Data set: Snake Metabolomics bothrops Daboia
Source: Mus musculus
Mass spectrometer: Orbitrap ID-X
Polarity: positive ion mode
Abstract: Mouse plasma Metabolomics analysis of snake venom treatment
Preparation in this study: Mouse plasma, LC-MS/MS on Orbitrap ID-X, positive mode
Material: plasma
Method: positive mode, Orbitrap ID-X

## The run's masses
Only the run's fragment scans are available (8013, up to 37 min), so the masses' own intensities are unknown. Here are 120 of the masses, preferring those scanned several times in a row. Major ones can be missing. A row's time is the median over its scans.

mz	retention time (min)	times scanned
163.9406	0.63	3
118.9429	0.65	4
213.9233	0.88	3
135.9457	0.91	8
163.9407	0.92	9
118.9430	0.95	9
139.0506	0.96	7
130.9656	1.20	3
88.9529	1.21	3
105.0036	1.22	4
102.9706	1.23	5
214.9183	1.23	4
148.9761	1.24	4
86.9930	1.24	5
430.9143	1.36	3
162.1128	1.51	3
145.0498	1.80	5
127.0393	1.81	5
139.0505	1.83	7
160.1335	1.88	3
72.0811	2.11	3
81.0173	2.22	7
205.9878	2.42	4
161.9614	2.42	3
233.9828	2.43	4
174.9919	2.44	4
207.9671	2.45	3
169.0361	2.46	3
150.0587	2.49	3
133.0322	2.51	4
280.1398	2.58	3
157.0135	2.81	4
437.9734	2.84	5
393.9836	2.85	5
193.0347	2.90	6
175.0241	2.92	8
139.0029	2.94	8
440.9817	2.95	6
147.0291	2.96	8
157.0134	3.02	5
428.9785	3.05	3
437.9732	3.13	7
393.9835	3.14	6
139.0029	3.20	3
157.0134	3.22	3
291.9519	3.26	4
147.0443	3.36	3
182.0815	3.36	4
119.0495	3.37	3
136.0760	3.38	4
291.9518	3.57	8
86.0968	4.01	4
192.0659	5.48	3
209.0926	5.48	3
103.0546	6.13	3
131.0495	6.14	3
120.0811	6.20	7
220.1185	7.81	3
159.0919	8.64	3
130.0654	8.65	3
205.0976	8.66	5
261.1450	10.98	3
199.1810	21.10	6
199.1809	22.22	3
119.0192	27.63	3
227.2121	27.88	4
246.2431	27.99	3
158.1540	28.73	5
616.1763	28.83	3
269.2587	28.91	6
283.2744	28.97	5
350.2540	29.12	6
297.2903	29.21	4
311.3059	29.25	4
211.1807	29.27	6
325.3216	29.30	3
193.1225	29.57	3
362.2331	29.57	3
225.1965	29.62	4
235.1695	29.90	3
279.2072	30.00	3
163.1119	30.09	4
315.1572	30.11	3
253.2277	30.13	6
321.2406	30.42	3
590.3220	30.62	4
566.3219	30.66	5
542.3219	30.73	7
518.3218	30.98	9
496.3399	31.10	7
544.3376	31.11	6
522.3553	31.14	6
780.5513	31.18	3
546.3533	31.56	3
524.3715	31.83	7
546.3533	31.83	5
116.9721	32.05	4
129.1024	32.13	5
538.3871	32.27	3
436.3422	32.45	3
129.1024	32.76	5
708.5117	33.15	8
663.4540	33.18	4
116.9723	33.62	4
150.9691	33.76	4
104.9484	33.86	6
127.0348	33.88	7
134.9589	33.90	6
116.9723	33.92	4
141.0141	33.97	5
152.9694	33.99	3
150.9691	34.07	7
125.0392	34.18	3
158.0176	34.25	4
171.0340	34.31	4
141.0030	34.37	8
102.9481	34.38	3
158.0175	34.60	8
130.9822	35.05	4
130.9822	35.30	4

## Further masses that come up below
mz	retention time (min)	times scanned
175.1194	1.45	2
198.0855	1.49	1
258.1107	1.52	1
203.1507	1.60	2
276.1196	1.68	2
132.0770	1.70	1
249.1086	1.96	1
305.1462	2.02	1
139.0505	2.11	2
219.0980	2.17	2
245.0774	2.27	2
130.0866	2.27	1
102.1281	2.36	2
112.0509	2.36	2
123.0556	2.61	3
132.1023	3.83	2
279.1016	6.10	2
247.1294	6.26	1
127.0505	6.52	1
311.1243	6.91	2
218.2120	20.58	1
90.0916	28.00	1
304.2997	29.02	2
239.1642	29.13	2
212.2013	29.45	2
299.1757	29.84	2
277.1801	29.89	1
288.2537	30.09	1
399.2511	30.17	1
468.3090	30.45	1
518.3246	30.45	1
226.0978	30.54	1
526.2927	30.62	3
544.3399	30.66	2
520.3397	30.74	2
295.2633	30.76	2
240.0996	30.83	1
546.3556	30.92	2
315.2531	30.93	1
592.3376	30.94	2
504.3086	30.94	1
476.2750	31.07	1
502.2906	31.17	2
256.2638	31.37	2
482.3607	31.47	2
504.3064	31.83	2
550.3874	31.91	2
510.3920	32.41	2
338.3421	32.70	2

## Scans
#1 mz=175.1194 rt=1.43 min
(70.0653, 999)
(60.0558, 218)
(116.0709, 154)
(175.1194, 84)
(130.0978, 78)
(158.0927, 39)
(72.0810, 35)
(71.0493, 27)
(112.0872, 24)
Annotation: C6H14N4O2, seen as [M+H]+. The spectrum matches Arginine, N=C(N)NCCCC(N)C(=O)O (MSI level 2).
Fragment ions: 175.1194 C6H15N4O2+ precursor; 158.0927 C6H12N3O2+ (NH3 lost); 130.0978 C5H12N3O+ (CH3NO lost); 116.0709 C5H10NO2+ from *CCCC(N)C(=O)O; 112.0872 C5H10N3+ (CH5NO2 lost); 72.0810 C4H10N+; 71.0493 C4H7O+; 70.0653 C4H8N+

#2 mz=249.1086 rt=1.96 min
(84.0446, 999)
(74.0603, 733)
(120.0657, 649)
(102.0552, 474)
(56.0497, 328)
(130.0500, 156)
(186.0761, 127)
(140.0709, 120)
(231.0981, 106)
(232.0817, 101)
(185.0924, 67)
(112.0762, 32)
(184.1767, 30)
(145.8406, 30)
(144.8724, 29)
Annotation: [M+H]+ of C9H16N2O6, probably gamma-glutamylthreonine, CC(O)C(NC(=O)CCC(N)C(=O)O)C(=O)O. Confidence 0.77. Class: Carboxylic acids and derivatives.
Fragment ions: 232.0817 C9H14NO6+ (NH3 lost); 231.0981 C9H15N2O5+ (H2O lost); 186.0761 C8H12NO4+ (CH5NO2 lost); 185.0924 C8H13N2O3+ (CH2O2 + H2O lost); 140.0709 C7H10NO2+; 130.0500 C5H8NO3+ from *C(=O)CCC(N)C(=O)O; 120.0657 C4H10NO3+ from *NC(C(=O)O)C(C)O; 102.0552 C4H8NO2+ from *CCC(N)C(=O)O; 84.0446 C4H6NO+; 74.0603 C3H8NO+; 56.0497 C3H6N+
Chance of each structure for C9H16N2O6 [M+H]+: gamma-glutamylthreonine, CC(O)C(NC(=O)CCC(N)C(=O)O)C(=O)O, p=0.77; not listed, p=0.23

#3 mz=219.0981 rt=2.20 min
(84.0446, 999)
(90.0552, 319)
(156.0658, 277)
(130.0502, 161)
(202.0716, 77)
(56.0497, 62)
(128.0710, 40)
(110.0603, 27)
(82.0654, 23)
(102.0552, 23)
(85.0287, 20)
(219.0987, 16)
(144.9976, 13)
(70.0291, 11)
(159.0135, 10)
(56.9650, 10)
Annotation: Level 2: Gamma-Glutamylalanine | C8H14N2O5 | [M+H]+ | CC(NC(=O)CCC(N)C(=O)O)C(=O)O Isomers are not excluded.
Fragment ions: 219.0987 C8H15N2O5+ precursor; 202.0716 C8H12NO5+ (NH3 lost); 156.0658 C7H10NO3+ (CH5NO2 lost); 130.0502 C5H8NO3+ (C3H7NO2 lost); 128.0710 C6H10NO2+ (C2H5NO3 lost); 110.0603 C6H8NO+; 102.0552 C4H8NO2+ from *CCC(N)C(=O)O; 90.0552 C3H8NO2+; 85.0287 C4H5O2+; 84.0446 C4H6NO+; 82.0654 C5H8N+; 70.0291 C3H4NO+; 56.0497 C3H6N+

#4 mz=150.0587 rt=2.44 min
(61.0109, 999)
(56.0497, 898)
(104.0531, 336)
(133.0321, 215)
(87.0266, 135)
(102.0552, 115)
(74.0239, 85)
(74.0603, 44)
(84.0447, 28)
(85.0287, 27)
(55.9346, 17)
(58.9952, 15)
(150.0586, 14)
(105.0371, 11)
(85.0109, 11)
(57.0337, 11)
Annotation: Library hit: Methionine; C5H11NO2S; [M+H]+; CSCCC(N)C(=O)O. Regioisomers cannot be ruled out by MS2.
Fragment ions: 150.0586 C5H12NO2S+ precursor; 133.0321 C5H9O2S+ (NH3 lost); 105.0371 C4H9OS+ (CH3NO lost); 104.0531 C4H10NS+ (CH2O2 lost); 102.0552 C4H8NO2+ (CH4S lost); 87.0266 C4H7S+ (CH5NO2 lost); 85.0287 C4H5O2+; 84.0447 C4H6NO+; 74.0603 C3H8NO+ (C2H4OS lost); 74.0239 C2H4NO2+ (C3H8S lost); 61.0109 C2H5S+ (C3H7NO2 lost); 58.9952 C2H3S+ (C3H9NO2 lost); 57.0337 C3H5O+ (C2H7NOS lost); 56.0497 C3H6N+ (C2H6O2S lost)

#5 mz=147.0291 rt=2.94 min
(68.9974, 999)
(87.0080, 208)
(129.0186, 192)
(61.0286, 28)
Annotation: [M+H]+ of C5H6O5, probably Acetonedicarboxylic acid, O=C(O)CC(=O)CC(=O)O. Confidence 0.79.
Fragment ions: 129.0186 C5H5O4+ (H2O lost); 87.0080 C3H3O3+ (C2H4O2 lost); 68.9974 C3HO2+ (C2H6O3 lost)
Chance of each structure for C5H6O5 [M+H]+: Acetonedicarboxylic acid, O=C(O)CC(=O)CC(=O)O, p=0.79; not listed, p=0.21

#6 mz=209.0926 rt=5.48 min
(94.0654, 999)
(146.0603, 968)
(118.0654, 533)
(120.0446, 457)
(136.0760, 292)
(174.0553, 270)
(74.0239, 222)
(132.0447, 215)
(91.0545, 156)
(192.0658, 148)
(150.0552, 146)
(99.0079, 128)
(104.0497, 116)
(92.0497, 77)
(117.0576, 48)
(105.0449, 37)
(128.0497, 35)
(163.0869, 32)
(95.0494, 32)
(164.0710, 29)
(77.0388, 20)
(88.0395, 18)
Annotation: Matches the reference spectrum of Kynurenine. Formula C10H12N2O3, ion [M+H]+, structure Nc1ccccc1C(=O)CC(N)C(=O)O.
Fragment ions: 192.0658 C10H10NO3+ (NH3 lost); 174.0553 C10H8NO2+ (H2O + NH3 lost); 164.0710 C9H10NO2+ (CH3NO lost); 150.0552 C8H8NO2+ (C2H5NO lost); 146.0603 C9H8NO+ (CH5NO2 lost); 136.0760 C8H10NO+ from *CC(=O)c1ccccc1N; 132.0447 C8H6NO+ (C2H7NO2 lost); 128.0497 C9H6N+; 120.0446 C7H6NO+ from *C(=O)c1ccccc1N; 118.0654 C8H8N+ (C2H5NO3 lost); 104.0497 C7H6N+; 99.0079 C4H3O3+; 94.0654 C6H8N+ from *c1ccccc1N; 92.0497 C6H6N+ from *c1ccccc1N; 91.0545 C7H7+; 77.0388 C6H5+ phenyl; 74.0239 C2H4NO2+

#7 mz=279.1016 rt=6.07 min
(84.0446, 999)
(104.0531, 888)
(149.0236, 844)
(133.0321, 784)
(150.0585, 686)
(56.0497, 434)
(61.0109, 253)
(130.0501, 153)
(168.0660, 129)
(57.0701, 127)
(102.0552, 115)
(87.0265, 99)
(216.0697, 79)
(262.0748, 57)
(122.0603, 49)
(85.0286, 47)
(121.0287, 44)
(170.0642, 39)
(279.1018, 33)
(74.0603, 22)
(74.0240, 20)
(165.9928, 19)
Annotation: [M+H]+, C10H18N2O5S, CSCCC(NC(=O)CCC(N)C(=O)O)C(=O)O, gamma-Glutamylmethionine [level 2] Isomers are not excluded.
Fragment ions: 279.1018 C10H19N2O5S+ precursor; 170.0642 C8H12NOS+; 168.0660 C8H10NO3+; 150.0585 C5H12NO2S+ from *NC(CCSC)C(=O)O; 149.0236 C8H5O3+; 133.0321 C5H9O2S+ from *C(CCSC)C(=O)O; 130.0501 C5H8NO3+ from *C(=O)CCC(N)C(=O)O; 122.0603 C7H8NO+; 104.0531 C4H10NS+; 102.0552 C4H8NO2+ from *CCC(N)C(=O)O; 87.0265 C4H7S+; 84.0446 C4H6NO+; 61.0109 C2H5S+; 56.0497 C3H6N+

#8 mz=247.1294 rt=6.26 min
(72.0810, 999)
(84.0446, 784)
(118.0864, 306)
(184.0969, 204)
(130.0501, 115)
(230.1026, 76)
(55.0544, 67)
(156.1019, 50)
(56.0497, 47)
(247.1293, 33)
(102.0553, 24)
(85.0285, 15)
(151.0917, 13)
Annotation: [M+H]+ of C10H18N2O5, probably gamma-glutamylvaline, CC(C)C(NC(=O)CCC(N)C(=O)O)C(=O)O. Confidence 0.71.
Fragment ions: 247.1293 C10H19N2O5+ precursor; 230.1026 C10H16NO5+ (NH3 lost); 184.0969 C9H14NO3+ (CH5NO2 lost); 156.1019 C8H14NO2+ (C2H5NO3 lost); 130.0501 C5H8NO3+ from *C(=O)CCC(N)C(=O)O; 118.0864 C5H12NO2+ from *NC(C(=O)O)C(C)C; 84.0446 C4H6NO+; 72.0810 C4H10N+ valine immonium; 56.0497 C3H6N+; 55.0544 C4H7+
Chance of each structure for C10H18N2O5 [M+H]+: gamma-glutamylvaline, CC(C)C(NC(=O)CCC(N)C(=O)O)C(=O)O, p=0.71; 2-amino-5-[[(1S)-1-carboxybutyl]amino]-5-oxopentanoic acid, CCCC(NC(=O)CCC(N)C(=O)O)C(=O)O, p=0.04; not listed, p=0.25

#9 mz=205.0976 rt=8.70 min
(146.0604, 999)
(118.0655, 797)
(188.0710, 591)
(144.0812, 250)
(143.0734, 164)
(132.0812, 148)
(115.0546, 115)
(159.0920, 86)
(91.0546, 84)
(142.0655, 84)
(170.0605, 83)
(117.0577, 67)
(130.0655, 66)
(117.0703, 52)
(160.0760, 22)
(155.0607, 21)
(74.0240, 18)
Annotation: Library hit: Tryptophan; C11H12N2O2; [M+H]+; NC(Cc1c[nH]c2ccccc12)C(=O)O.
Fragment ions: 188.0710 C11H10NO2+ (NH3 lost); 170.0605 C11H8NO+ (H2O + NH3 lost); 160.0760 C10H10NO+ (CH3NO lost); 159.0920 C10H11N2+ tryptophan immonium; 146.0604 C9H8NO+ (C2H5NO lost); 144.0812 C10H10N+ (CH3NO2 lost); 143.0734 C10H9N+•; 142.0655 C10H8N+ (CH5NO2 lost); 132.0812 C9H10N+ from *Cc1c[nH]c2ccccc12; 130.0655 C9H8N+ indolylmethyl (quinolinium); 118.0655 C8H8N+ from *c1c[nH]c2ccccc12; 117.0703 C9H9+ (C2H4N2O2 lost); 115.0546 C9H7+ (C2H6N2O2 lost); 91.0546 C7H7+; 74.0240 C2H4NO2+

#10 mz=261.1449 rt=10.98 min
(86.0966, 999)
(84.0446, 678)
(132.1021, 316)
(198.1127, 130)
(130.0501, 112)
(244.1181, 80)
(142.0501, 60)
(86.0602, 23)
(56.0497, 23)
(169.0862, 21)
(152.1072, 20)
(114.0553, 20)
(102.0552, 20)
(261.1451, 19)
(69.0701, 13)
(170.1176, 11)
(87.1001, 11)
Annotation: [M+H]+ of C11H20N2O5; a weak lead is 2-[[(4S)-4-amino-4-carboxybutanoyl]amino]hexanoic acid, CCCCC(NC(=O)CCC(N)C(=O)O)C(=O)O or something close to it. Confidence 0.51.
Fragment ions: 261.1451 C11H21N2O5+ precursor; 244.1181 C11H18NO5+ (NH3 lost); 198.1127 C10H16NO3+ (CH5NO2 lost); 142.0501 C6H8NO3+; 132.1021 C6H14NO2+; 130.0501 C5H8NO3+; 86.0966 C5H12N+; 84.0446 C4H6NO+

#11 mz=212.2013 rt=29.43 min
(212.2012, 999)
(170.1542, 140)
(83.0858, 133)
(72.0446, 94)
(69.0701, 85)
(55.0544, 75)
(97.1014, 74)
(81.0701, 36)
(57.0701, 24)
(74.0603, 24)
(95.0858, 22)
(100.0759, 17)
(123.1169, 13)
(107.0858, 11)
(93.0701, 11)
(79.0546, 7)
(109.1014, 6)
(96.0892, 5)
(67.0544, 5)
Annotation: C13H25NO, seen as [M+H]+. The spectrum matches N-Ethyl-4-menthane-3-carboxamide, CCNC(=O)C1CC(C)CCC1C(C)C (MSI level 2). No standard was run, so an isomer is possible.
Fragment ions: 212.2012 C13H26NO+ precursor; 170.1542 C10H20NO+ (C3H6 lost); 123.1169 C9H15+ (C4H11NO lost); 109.1014 C8H13+; 107.0858 C8H11+; 100.0759 C5H10NO+; 97.1014 C7H13+; 95.0858 C7H11+; 93.0701 C7H9+; 83.0858 C6H11+; 81.0701 C6H9+; 79.0546 C6H7+; 74.0603 C3H8NO+; 72.0446 C3H6NO+; 69.0701 C5H9+; 67.0544 C5H7+; 57.0701 C4H9+; 55.0544 C4H7+

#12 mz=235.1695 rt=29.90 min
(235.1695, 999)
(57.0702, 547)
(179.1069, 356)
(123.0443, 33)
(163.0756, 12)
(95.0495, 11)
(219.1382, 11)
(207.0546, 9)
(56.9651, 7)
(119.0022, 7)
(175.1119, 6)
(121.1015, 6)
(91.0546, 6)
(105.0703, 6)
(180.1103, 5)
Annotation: Neutral formula C15H22O2 ([M+H]+); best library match 3,5-Ditert-butyl-4-hydroxybenzaldehyde, SMILES CC(C)(C)c1cc(C=O)cc(C(C)(C)C)c1O. Alternative with the same formula: Petasol (C=C(C)C1CC2(C)C(=CC1=O)CCC(O)C2C).
Fragment ions: 235.1695 C15H23O2+ precursor; 219.1382 C14H19O2+ (CH4 lost); 179.1069 C11H15O2+ (C4H8 lost); 163.0756 C10H11O2+ (C5H12 lost); 123.0443 C7H7O2+; 95.0495 C6H7O+; 57.0702 C4H9+

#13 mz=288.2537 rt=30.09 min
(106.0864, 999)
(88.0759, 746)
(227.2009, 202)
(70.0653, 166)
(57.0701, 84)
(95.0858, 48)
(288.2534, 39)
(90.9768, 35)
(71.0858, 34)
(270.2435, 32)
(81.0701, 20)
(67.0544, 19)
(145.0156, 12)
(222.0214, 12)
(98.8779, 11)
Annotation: Neutral formula C16H33NO3 ([M+H]+); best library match Lauryl diethanolamide, SMILES CCCCCCCCCCCC(=O)N(CCO)CCO. The spectrum does not place double bonds or branches.
Fragment ions: 288.2534 C16H34NO3+ precursor; 270.2435 C16H32NO2+ (H2O lost); 227.2009 C14H27O2+ (C2H7NO lost); 106.0864 C4H12NO2+; 95.0858 C7H11+; 88.0759 C4H10NO+; 81.0701 C6H9+; 71.0858 C5H11+; 70.0653 C4H8N+; 67.0544 C5H7+; 57.0701 C4H9+

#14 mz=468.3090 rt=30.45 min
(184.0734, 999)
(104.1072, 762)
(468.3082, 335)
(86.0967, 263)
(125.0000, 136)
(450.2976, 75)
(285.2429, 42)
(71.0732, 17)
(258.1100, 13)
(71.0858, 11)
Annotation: lysophosphatidylcholine; LPC 14:0; C22H46NO7P; [M+H]+. The spectrum gives chain length, not branching or attachment site.
Fragment ions: 468.3082 C22H47NO7P+ precursor; 450.2976 C22H45NO6P+ (H2O lost); 285.2429 C17H33O3+; 184.0734 C5H15NO4P+; 125.0000 C2H6O4P+; 104.1072 C5H14NO+; 86.0967 C5H12N+

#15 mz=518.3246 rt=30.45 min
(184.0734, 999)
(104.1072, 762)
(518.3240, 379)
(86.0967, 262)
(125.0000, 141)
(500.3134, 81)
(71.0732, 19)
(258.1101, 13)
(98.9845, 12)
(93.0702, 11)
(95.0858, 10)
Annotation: lysophosphatidylcholine; LPC 18:3; C26H48NO7P; [M+H]+. The chain is known only by its carbons and double bonds.
Fragment ions: 518.3240 C26H49NO7P+ precursor; 500.3134 C26H47NO6P+ (H2O lost); 184.0734 C5H15NO4P+; 125.0000 C2H6O4P+; 104.1072 C5H14NO+; 86.0967 C5H12N+

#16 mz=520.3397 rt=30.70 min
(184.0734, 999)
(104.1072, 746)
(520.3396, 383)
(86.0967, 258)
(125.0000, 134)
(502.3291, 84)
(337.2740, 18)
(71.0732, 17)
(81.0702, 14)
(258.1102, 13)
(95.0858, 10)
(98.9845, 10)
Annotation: Level 3: LPC 18:2 | C26H50NO7P | [M+H]+. Double-bond position and branching are not determined.
Fragment ions: 520.3396 C26H51NO7P+ precursor; 502.3291 C26H49NO6P+ (H2O lost); 184.0734 C5H15NO4P+; 125.0000 C2H6O4P+; 104.1072 C5H14NO+; 86.0967 C5H12N+

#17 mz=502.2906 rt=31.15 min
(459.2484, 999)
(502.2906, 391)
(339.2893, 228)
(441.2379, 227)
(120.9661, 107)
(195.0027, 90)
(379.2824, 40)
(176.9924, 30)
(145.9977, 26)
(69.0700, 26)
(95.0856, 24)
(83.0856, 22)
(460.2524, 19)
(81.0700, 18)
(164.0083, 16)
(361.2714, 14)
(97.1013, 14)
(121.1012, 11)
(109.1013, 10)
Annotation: [M+Na]+ of LPE 18:1, C23H46NO7P; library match, given at the level the spectrum supports. Double-bond position and branching are not determined.
Fragment ions: 502.2906 C23H46NNaO7P+ precursor; 459.2484 C21H41NaO7P+ (C2H5N lost); 441.2379 C21H39NaO6P+ (C2H7NO lost); 379.2824 C21H40NaO4+; 361.2714 C21H38NaO3+; 195.0027 C3H9NaO6P+; 176.9924 C3H7NaO5P+; 164.0083 C2H8NNaO4P+; 145.9977 C2H6NNaO3P+

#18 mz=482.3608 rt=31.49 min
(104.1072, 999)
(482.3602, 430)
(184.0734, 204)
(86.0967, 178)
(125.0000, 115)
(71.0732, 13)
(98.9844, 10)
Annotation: Likely the lipid LPC O-16:0 (C24H52NO6P, [M+H]+). Confidence 0.84.
Fragment ions: 482.3602 C24H53NO6P+ precursor; 184.0734 C5H15NO4P+; 125.0000 C2H6O4P+; 104.1072 C5H14NO+; 86.0967 C5H12N+

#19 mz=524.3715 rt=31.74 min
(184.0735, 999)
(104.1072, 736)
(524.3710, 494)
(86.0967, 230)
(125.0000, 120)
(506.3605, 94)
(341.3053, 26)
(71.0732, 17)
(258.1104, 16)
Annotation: Fragments are those of a lysophosphatidylcholine. Mass fits LPC 18:0, C26H54NO7P, as [M+H]+.
Fragment ions: 524.3710 C26H55NO7P+ precursor; 506.3605 C26H53NO6P+ (H2O lost); 184.0735 C5H15NO4P+; 125.0000 C2H6O4P+; 104.1072 C5H14NO+; 86.0967 C5H12N+

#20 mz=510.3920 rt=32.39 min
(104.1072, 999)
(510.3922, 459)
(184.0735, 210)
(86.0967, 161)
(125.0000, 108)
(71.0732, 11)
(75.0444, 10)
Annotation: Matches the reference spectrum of LPC O-18:0: C26H56NO6P, ion [M+H]+.
Fragment ions: 510.3922 C26H57NO6P+ precursor; 184.0735 C5H15NO4P+; 125.0000 C2H6O4P+; 104.1072 C5H14NO+; 86.0967 C5H12N+; 75.0444 C3H7O2+

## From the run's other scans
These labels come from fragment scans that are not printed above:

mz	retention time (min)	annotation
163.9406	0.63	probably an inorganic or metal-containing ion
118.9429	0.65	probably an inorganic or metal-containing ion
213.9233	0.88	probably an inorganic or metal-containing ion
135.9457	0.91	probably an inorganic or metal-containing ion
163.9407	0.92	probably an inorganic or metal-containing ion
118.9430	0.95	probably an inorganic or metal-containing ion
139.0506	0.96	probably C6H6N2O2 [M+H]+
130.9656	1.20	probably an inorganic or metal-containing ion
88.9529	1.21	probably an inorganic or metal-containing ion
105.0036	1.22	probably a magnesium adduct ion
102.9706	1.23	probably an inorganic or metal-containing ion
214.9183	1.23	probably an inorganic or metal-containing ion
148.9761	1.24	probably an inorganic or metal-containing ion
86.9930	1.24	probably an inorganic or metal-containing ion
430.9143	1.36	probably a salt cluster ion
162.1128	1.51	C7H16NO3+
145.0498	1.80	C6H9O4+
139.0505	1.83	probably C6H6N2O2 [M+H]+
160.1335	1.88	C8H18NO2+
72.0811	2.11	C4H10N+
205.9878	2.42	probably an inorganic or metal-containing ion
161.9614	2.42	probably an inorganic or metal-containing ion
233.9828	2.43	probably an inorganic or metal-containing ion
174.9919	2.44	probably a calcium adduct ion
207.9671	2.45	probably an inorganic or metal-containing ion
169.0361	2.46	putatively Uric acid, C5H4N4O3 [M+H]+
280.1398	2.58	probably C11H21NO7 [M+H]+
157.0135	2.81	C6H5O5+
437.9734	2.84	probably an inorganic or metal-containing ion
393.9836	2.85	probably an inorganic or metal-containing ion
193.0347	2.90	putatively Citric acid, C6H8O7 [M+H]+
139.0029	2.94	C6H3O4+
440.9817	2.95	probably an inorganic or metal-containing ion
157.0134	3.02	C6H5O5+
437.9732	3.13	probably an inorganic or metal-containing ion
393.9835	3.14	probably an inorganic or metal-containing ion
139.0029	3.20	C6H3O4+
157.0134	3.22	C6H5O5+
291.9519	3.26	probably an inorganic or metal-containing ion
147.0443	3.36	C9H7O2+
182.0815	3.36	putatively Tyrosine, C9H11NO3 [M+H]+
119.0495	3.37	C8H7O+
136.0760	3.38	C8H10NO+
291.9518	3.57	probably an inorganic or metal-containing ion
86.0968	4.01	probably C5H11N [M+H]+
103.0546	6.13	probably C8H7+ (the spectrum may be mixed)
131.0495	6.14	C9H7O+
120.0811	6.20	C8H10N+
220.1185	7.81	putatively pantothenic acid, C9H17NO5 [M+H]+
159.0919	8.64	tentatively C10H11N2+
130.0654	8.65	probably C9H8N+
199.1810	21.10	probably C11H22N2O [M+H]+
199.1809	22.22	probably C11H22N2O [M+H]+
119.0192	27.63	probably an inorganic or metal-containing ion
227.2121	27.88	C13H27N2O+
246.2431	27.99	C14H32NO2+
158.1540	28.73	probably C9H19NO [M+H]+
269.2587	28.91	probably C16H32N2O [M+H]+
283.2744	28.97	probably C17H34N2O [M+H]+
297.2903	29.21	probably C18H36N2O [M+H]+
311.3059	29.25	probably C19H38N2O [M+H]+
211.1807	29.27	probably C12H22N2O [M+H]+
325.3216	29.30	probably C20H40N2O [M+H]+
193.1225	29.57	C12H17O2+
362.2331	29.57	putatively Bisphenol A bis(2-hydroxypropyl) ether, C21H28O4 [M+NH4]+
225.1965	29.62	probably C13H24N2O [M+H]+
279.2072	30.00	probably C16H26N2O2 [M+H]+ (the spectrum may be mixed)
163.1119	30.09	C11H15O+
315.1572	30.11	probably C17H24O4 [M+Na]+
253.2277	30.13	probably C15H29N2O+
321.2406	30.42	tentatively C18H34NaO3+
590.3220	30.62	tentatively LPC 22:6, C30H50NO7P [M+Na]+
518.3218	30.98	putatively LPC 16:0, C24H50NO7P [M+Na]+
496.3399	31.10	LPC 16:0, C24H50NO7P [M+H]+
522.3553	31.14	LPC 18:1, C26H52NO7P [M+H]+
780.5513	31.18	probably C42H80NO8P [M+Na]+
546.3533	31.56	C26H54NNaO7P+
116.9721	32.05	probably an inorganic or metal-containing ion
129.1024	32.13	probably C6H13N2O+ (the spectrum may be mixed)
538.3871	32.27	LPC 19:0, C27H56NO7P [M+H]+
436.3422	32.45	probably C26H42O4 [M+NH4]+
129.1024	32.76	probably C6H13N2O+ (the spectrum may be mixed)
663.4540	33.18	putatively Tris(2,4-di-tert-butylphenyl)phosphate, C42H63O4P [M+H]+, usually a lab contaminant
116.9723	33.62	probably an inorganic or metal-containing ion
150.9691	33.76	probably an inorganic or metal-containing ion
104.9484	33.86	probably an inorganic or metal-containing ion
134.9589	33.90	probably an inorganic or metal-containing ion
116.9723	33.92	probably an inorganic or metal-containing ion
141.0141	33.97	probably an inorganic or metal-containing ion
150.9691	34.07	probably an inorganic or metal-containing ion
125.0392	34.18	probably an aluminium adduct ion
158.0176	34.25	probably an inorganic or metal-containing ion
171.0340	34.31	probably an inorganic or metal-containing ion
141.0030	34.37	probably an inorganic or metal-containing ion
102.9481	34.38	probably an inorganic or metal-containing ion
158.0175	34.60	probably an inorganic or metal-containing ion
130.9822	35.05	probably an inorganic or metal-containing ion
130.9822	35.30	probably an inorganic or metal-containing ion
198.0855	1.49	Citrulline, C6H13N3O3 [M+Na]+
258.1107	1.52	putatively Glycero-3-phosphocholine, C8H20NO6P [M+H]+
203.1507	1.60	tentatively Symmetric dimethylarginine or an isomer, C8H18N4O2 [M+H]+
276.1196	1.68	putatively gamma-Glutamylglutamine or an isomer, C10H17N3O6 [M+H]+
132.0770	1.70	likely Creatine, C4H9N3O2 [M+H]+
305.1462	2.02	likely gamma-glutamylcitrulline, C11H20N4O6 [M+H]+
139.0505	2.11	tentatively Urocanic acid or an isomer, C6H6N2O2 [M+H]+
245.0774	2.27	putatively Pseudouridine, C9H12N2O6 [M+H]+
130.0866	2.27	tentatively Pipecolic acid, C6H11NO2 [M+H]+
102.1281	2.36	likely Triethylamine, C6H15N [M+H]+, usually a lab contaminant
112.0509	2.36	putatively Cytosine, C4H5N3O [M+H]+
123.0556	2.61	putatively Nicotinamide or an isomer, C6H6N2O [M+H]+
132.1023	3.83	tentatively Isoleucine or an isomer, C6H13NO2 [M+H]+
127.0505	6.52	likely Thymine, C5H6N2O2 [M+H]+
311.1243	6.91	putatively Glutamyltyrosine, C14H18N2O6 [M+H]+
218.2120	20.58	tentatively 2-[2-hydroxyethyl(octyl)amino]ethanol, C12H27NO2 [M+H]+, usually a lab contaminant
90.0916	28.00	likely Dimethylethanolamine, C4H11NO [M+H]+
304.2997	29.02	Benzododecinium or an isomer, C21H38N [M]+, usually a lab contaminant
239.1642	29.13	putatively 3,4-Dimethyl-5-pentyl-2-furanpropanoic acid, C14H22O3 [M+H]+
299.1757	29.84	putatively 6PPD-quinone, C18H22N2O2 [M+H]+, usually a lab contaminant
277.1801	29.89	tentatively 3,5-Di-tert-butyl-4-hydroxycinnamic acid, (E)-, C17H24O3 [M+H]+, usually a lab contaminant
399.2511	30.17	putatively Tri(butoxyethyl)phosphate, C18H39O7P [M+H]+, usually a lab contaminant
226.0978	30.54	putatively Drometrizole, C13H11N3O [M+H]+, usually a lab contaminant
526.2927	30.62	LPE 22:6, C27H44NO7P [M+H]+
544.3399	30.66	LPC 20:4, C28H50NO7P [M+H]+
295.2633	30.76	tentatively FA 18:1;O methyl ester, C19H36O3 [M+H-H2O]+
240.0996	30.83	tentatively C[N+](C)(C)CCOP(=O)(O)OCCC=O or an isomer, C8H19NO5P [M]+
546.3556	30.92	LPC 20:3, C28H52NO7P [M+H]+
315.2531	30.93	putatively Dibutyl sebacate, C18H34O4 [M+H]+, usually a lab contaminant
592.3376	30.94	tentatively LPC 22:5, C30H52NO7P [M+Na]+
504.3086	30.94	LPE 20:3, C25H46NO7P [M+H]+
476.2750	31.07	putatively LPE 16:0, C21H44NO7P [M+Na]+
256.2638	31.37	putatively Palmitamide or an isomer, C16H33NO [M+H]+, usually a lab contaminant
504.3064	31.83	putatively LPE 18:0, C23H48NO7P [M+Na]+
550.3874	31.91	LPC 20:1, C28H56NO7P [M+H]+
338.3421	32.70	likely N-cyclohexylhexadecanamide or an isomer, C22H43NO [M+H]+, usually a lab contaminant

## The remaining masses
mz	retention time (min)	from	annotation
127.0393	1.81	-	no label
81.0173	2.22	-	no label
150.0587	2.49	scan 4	putatively Methionine, C5H11NO2S [M+H]+
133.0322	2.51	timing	probably [M+H-NH3]+ of the molecule that gives 150.0587 (putatively Methionine)
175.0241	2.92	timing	probably [M+H-H2O]+ of the molecule that gives 193.0347 (putatively Citric acid)
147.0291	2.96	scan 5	likely Acetonedicarboxylic acid, C5H6O5 [M+H]+
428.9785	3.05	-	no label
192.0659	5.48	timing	probably [M+H-NH3]+ of the molecule that gives 209.0926 (putatively Kynurenine)
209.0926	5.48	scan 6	putatively Kynurenine, C10H12N2O3 [M+H]+
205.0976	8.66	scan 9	putatively Tryptophan, C11H12N2O2 [M+H]+
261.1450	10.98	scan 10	tentatively 2-[[(4S)-4-amino-4-carboxybutanoyl]amino]hexanoic acid or an isomer, C11H20N2O5 [M+H]+
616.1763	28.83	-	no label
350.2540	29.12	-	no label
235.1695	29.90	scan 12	putatively 3,5-Ditert-butyl-4-hydroxybenzaldehyde or an isomer, C15H22O2 [M+H]+, usually a lab contaminant
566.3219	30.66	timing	probably [M+Na]+ of the molecule that gives 544.3399 (LPC 20:4)
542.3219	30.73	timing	probably [M+Na]+ of the molecule that gives 520.3397 (LPC 18:2)
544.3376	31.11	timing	probably [M+Na]+ of the molecule that gives 522.3553 (LPC 18:1)
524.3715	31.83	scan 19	LPC 18:0, C26H54NO7P [M+H]+
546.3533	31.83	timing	probably [M+Na]+ of the molecule that gives 524.3715 (LPC 18:0)
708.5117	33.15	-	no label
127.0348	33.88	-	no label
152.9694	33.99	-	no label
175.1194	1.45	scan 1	putatively Arginine, C6H14N4O2 [M+H]+
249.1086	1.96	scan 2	likely gamma-glutamylthreonine, C9H16N2O6 [M+H]+
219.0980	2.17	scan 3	putatively Gamma-Glutamylalanine, C8H14N2O5 [M+H]+
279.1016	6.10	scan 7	putatively gamma-Glutamylmethionine, C10H18N2O5S [M+H]+
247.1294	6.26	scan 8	likely gamma-glutamylvaline, C10H18N2O5 [M+H]+
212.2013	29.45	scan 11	putatively N-Ethyl-4-menthane-3-carboxamide, C13H25NO [M+H]+
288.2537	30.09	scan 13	putatively Lauryl diethanolamide or an isomer, C16H33NO3 [M+H]+, usually a lab contaminant
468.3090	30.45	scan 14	LPC 14:0, C22H46NO7P [M+H]+
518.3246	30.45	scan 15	LPC 18:3, C26H48NO7P [M+H]+
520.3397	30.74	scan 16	LPC 18:2, C26H50NO7P [M+H]+
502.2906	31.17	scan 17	putatively LPE 18:1, C23H46NO7P [M+Na]+
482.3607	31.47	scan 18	likely LPC O-16:0, C24H52NO6P [M+H]+
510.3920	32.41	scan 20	putatively LPC O-18:0, C26H56NO6P [M+H]+

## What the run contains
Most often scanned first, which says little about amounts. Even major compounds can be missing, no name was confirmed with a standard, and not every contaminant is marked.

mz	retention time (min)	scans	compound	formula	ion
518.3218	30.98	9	putatively LPC 16:0	C24H50NO7P	[M+Na]+
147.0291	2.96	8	likely Acetonedicarboxylic acid	C5H6O5	[M+H]+
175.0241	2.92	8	putatively Citric acid	C6H8O7	probably [M+H-H2O]+
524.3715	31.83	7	LPC 18:0	C26H54NO7P	[M+H]+
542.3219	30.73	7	LPC 18:2	C26H50NO7P	probably [M+Na]+
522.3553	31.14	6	LPC 18:1	C26H52NO7P	[M+H]+
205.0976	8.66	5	putatively Tryptophan	C11H12N2O2	[M+H]+
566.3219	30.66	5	LPC 20:4	C28H50NO7P	probably [M+Na]+
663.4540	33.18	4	putatively Tris(2,4-di-tert-butylphenyl)phosphate, usually a lab contaminant	C42H63O4P	[M+H]+
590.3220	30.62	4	tentatively LPC 22:6	C30H50NO7P	[M+Na]+
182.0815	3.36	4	putatively Tyrosine	C9H11NO3	[M+H]+
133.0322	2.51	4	putatively Methionine	C5H11NO2S	probably [M+H-NH3]+
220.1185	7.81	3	putatively pantothenic acid	C9H17NO5	[M+H]+
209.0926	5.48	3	putatively Kynurenine	C10H12N2O3	[M+H]+
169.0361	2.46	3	putatively Uric acid	C5H4N4O3	[M+H]+
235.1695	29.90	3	putatively 3,5-Ditert-butyl-4-hydroxybenzaldehyde or an isomer, usually a lab contaminant	C15H22O2	[M+H]+
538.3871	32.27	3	LPC 19:0	C27H56NO7P	[M+H]+
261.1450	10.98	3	tentatively 2-[[(4S)-4-amino-4-carboxybutanoyl]amino]hexanoic acid or an isomer	C11H20N2O5	[M+H]+
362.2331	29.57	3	putatively Bisphenol A bis(2-hydroxypropyl) ether	C21H28O4	[M+NH4]+
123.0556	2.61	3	putatively Nicotinamide or an isomer	C6H6N2O	[M+H]+
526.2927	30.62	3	LPE 22:6	C27H44NO7P	[M+H]+
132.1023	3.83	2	tentatively Isoleucine or an isomer	C6H13NO2	[M+H]+
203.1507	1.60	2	tentatively Symmetric dimethylarginine or an isomer	C8H18N4O2	[M+H]+
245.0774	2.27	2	putatively Pseudouridine	C9H12N2O6	[M+H]+
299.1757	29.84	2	putatively 6PPD-quinone, usually a lab contaminant	C18H22N2O2	[M+H]+
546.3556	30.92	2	LPC 20:3	C28H52NO7P	[M+H]+
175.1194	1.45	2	putatively Arginine	C6H14N4O2	[M+H]+
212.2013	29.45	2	putatively N-Ethyl-4-menthane-3-carboxamide	C13H25NO	[M+H]+
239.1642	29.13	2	putatively 3,4-Dimethyl-5-pentyl-2-furanpropanoic acid	C14H22O3	[M+H]+
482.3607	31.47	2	likely LPC O-16:0	C24H52NO6P	[M+H]+
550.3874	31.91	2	LPC 20:1	C28H56NO7P	[M+H]+
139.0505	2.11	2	tentatively Urocanic acid or an isomer	C6H6N2O2	[M+H]+
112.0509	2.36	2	putatively Cytosine	C4H5N3O	[M+H]+
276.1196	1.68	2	putatively gamma-Glutamylglutamine or an isomer	C10H17N3O6	[M+H]+
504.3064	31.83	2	putatively LPE 18:0	C23H48NO7P	[M+Na]+
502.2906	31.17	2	putatively LPE 18:1	C23H46NO7P	[M+Na]+
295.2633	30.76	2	tentatively FA 18:1;O methyl ester	C19H36O3	[M+H-H2O]+
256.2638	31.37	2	putatively Palmitamide or an isomer, usually a lab contaminant	C16H33NO	[M+H]+
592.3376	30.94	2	tentatively LPC 22:5	C30H52NO7P	[M+Na]+
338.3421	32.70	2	likely N-cyclohexylhexadecanamide or an isomer, usually a lab contaminant	C22H43NO	[M+H]+
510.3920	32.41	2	putatively LPC O-18:0	C26H56NO6P	[M+H]+
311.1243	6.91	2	putatively Glutamyltyrosine	C14H18N2O6	[M+H]+
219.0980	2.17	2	putatively Gamma-Glutamylalanine	C8H14N2O5	[M+H]+
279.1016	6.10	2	putatively gamma-Glutamylmethionine	C10H18N2O5S	[M+H]+
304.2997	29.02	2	Benzododecinium or an isomer, usually a lab contaminant	C21H38N	[M]+
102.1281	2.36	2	likely Triethylamine, usually a lab contaminant	C6H15N	[M+H]+
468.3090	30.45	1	LPC 14:0	C22H46NO7P	[M+H]+
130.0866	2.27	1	tentatively Pipecolic acid	C6H11NO2	[M+H]+
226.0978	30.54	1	putatively Drometrizole, usually a lab contaminant	C13H11N3O	[M+H]+
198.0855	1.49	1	Citrulline	C6H13N3O3	[M+Na]+
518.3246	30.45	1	LPC 18:3	C26H48NO7P	[M+H]+
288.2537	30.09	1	putatively Lauryl diethanolamide or an isomer, usually a lab contaminant	C16H33NO3	[M+H]+
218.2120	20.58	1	tentatively 2-[2-hydroxyethyl(octyl)amino]ethanol, usually a lab contaminant	C12H27NO2	[M+H]+
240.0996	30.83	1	tentatively C[N+](C)(C)CCOP(=O)(O)OCCC=O or an isomer	C8H19NO5P	[M]+
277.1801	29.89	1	tentatively 3,5-Di-tert-butyl-4-hydroxycinnamic acid, (E)-, usually a lab contaminant	C17H24O3	[M+H]+
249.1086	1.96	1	likely gamma-glutamylthreonine	C9H16N2O6	[M+H]+
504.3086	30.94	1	LPE 20:3	C25H46NO7P	[M+H]+
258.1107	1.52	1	putatively Glycero-3-phosphocholine	C8H20NO6P	[M+H]+
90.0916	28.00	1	likely Dimethylethanolamine	C4H11NO	[M+H]+
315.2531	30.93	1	putatively Dibutyl sebacate, usually a lab contaminant	C18H34O4	[M+H]+
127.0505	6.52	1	likely Thymine	C5H6N2O2	[M+H]+
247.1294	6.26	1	likely gamma-glutamylvaline	C10H18N2O5	[M+H]+
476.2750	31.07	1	putatively LPE 16:0	C21H44NO7P	[M+Na]+
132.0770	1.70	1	likely Creatine	C4H9N3O2	[M+H]+
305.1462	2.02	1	likely gamma-glutamylcitrulline	C11H20N4O6	[M+H]+
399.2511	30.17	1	putatively Tri(butoxyethyl)phosphate, usually a lab contaminant	C18H39O7P	[M+H]+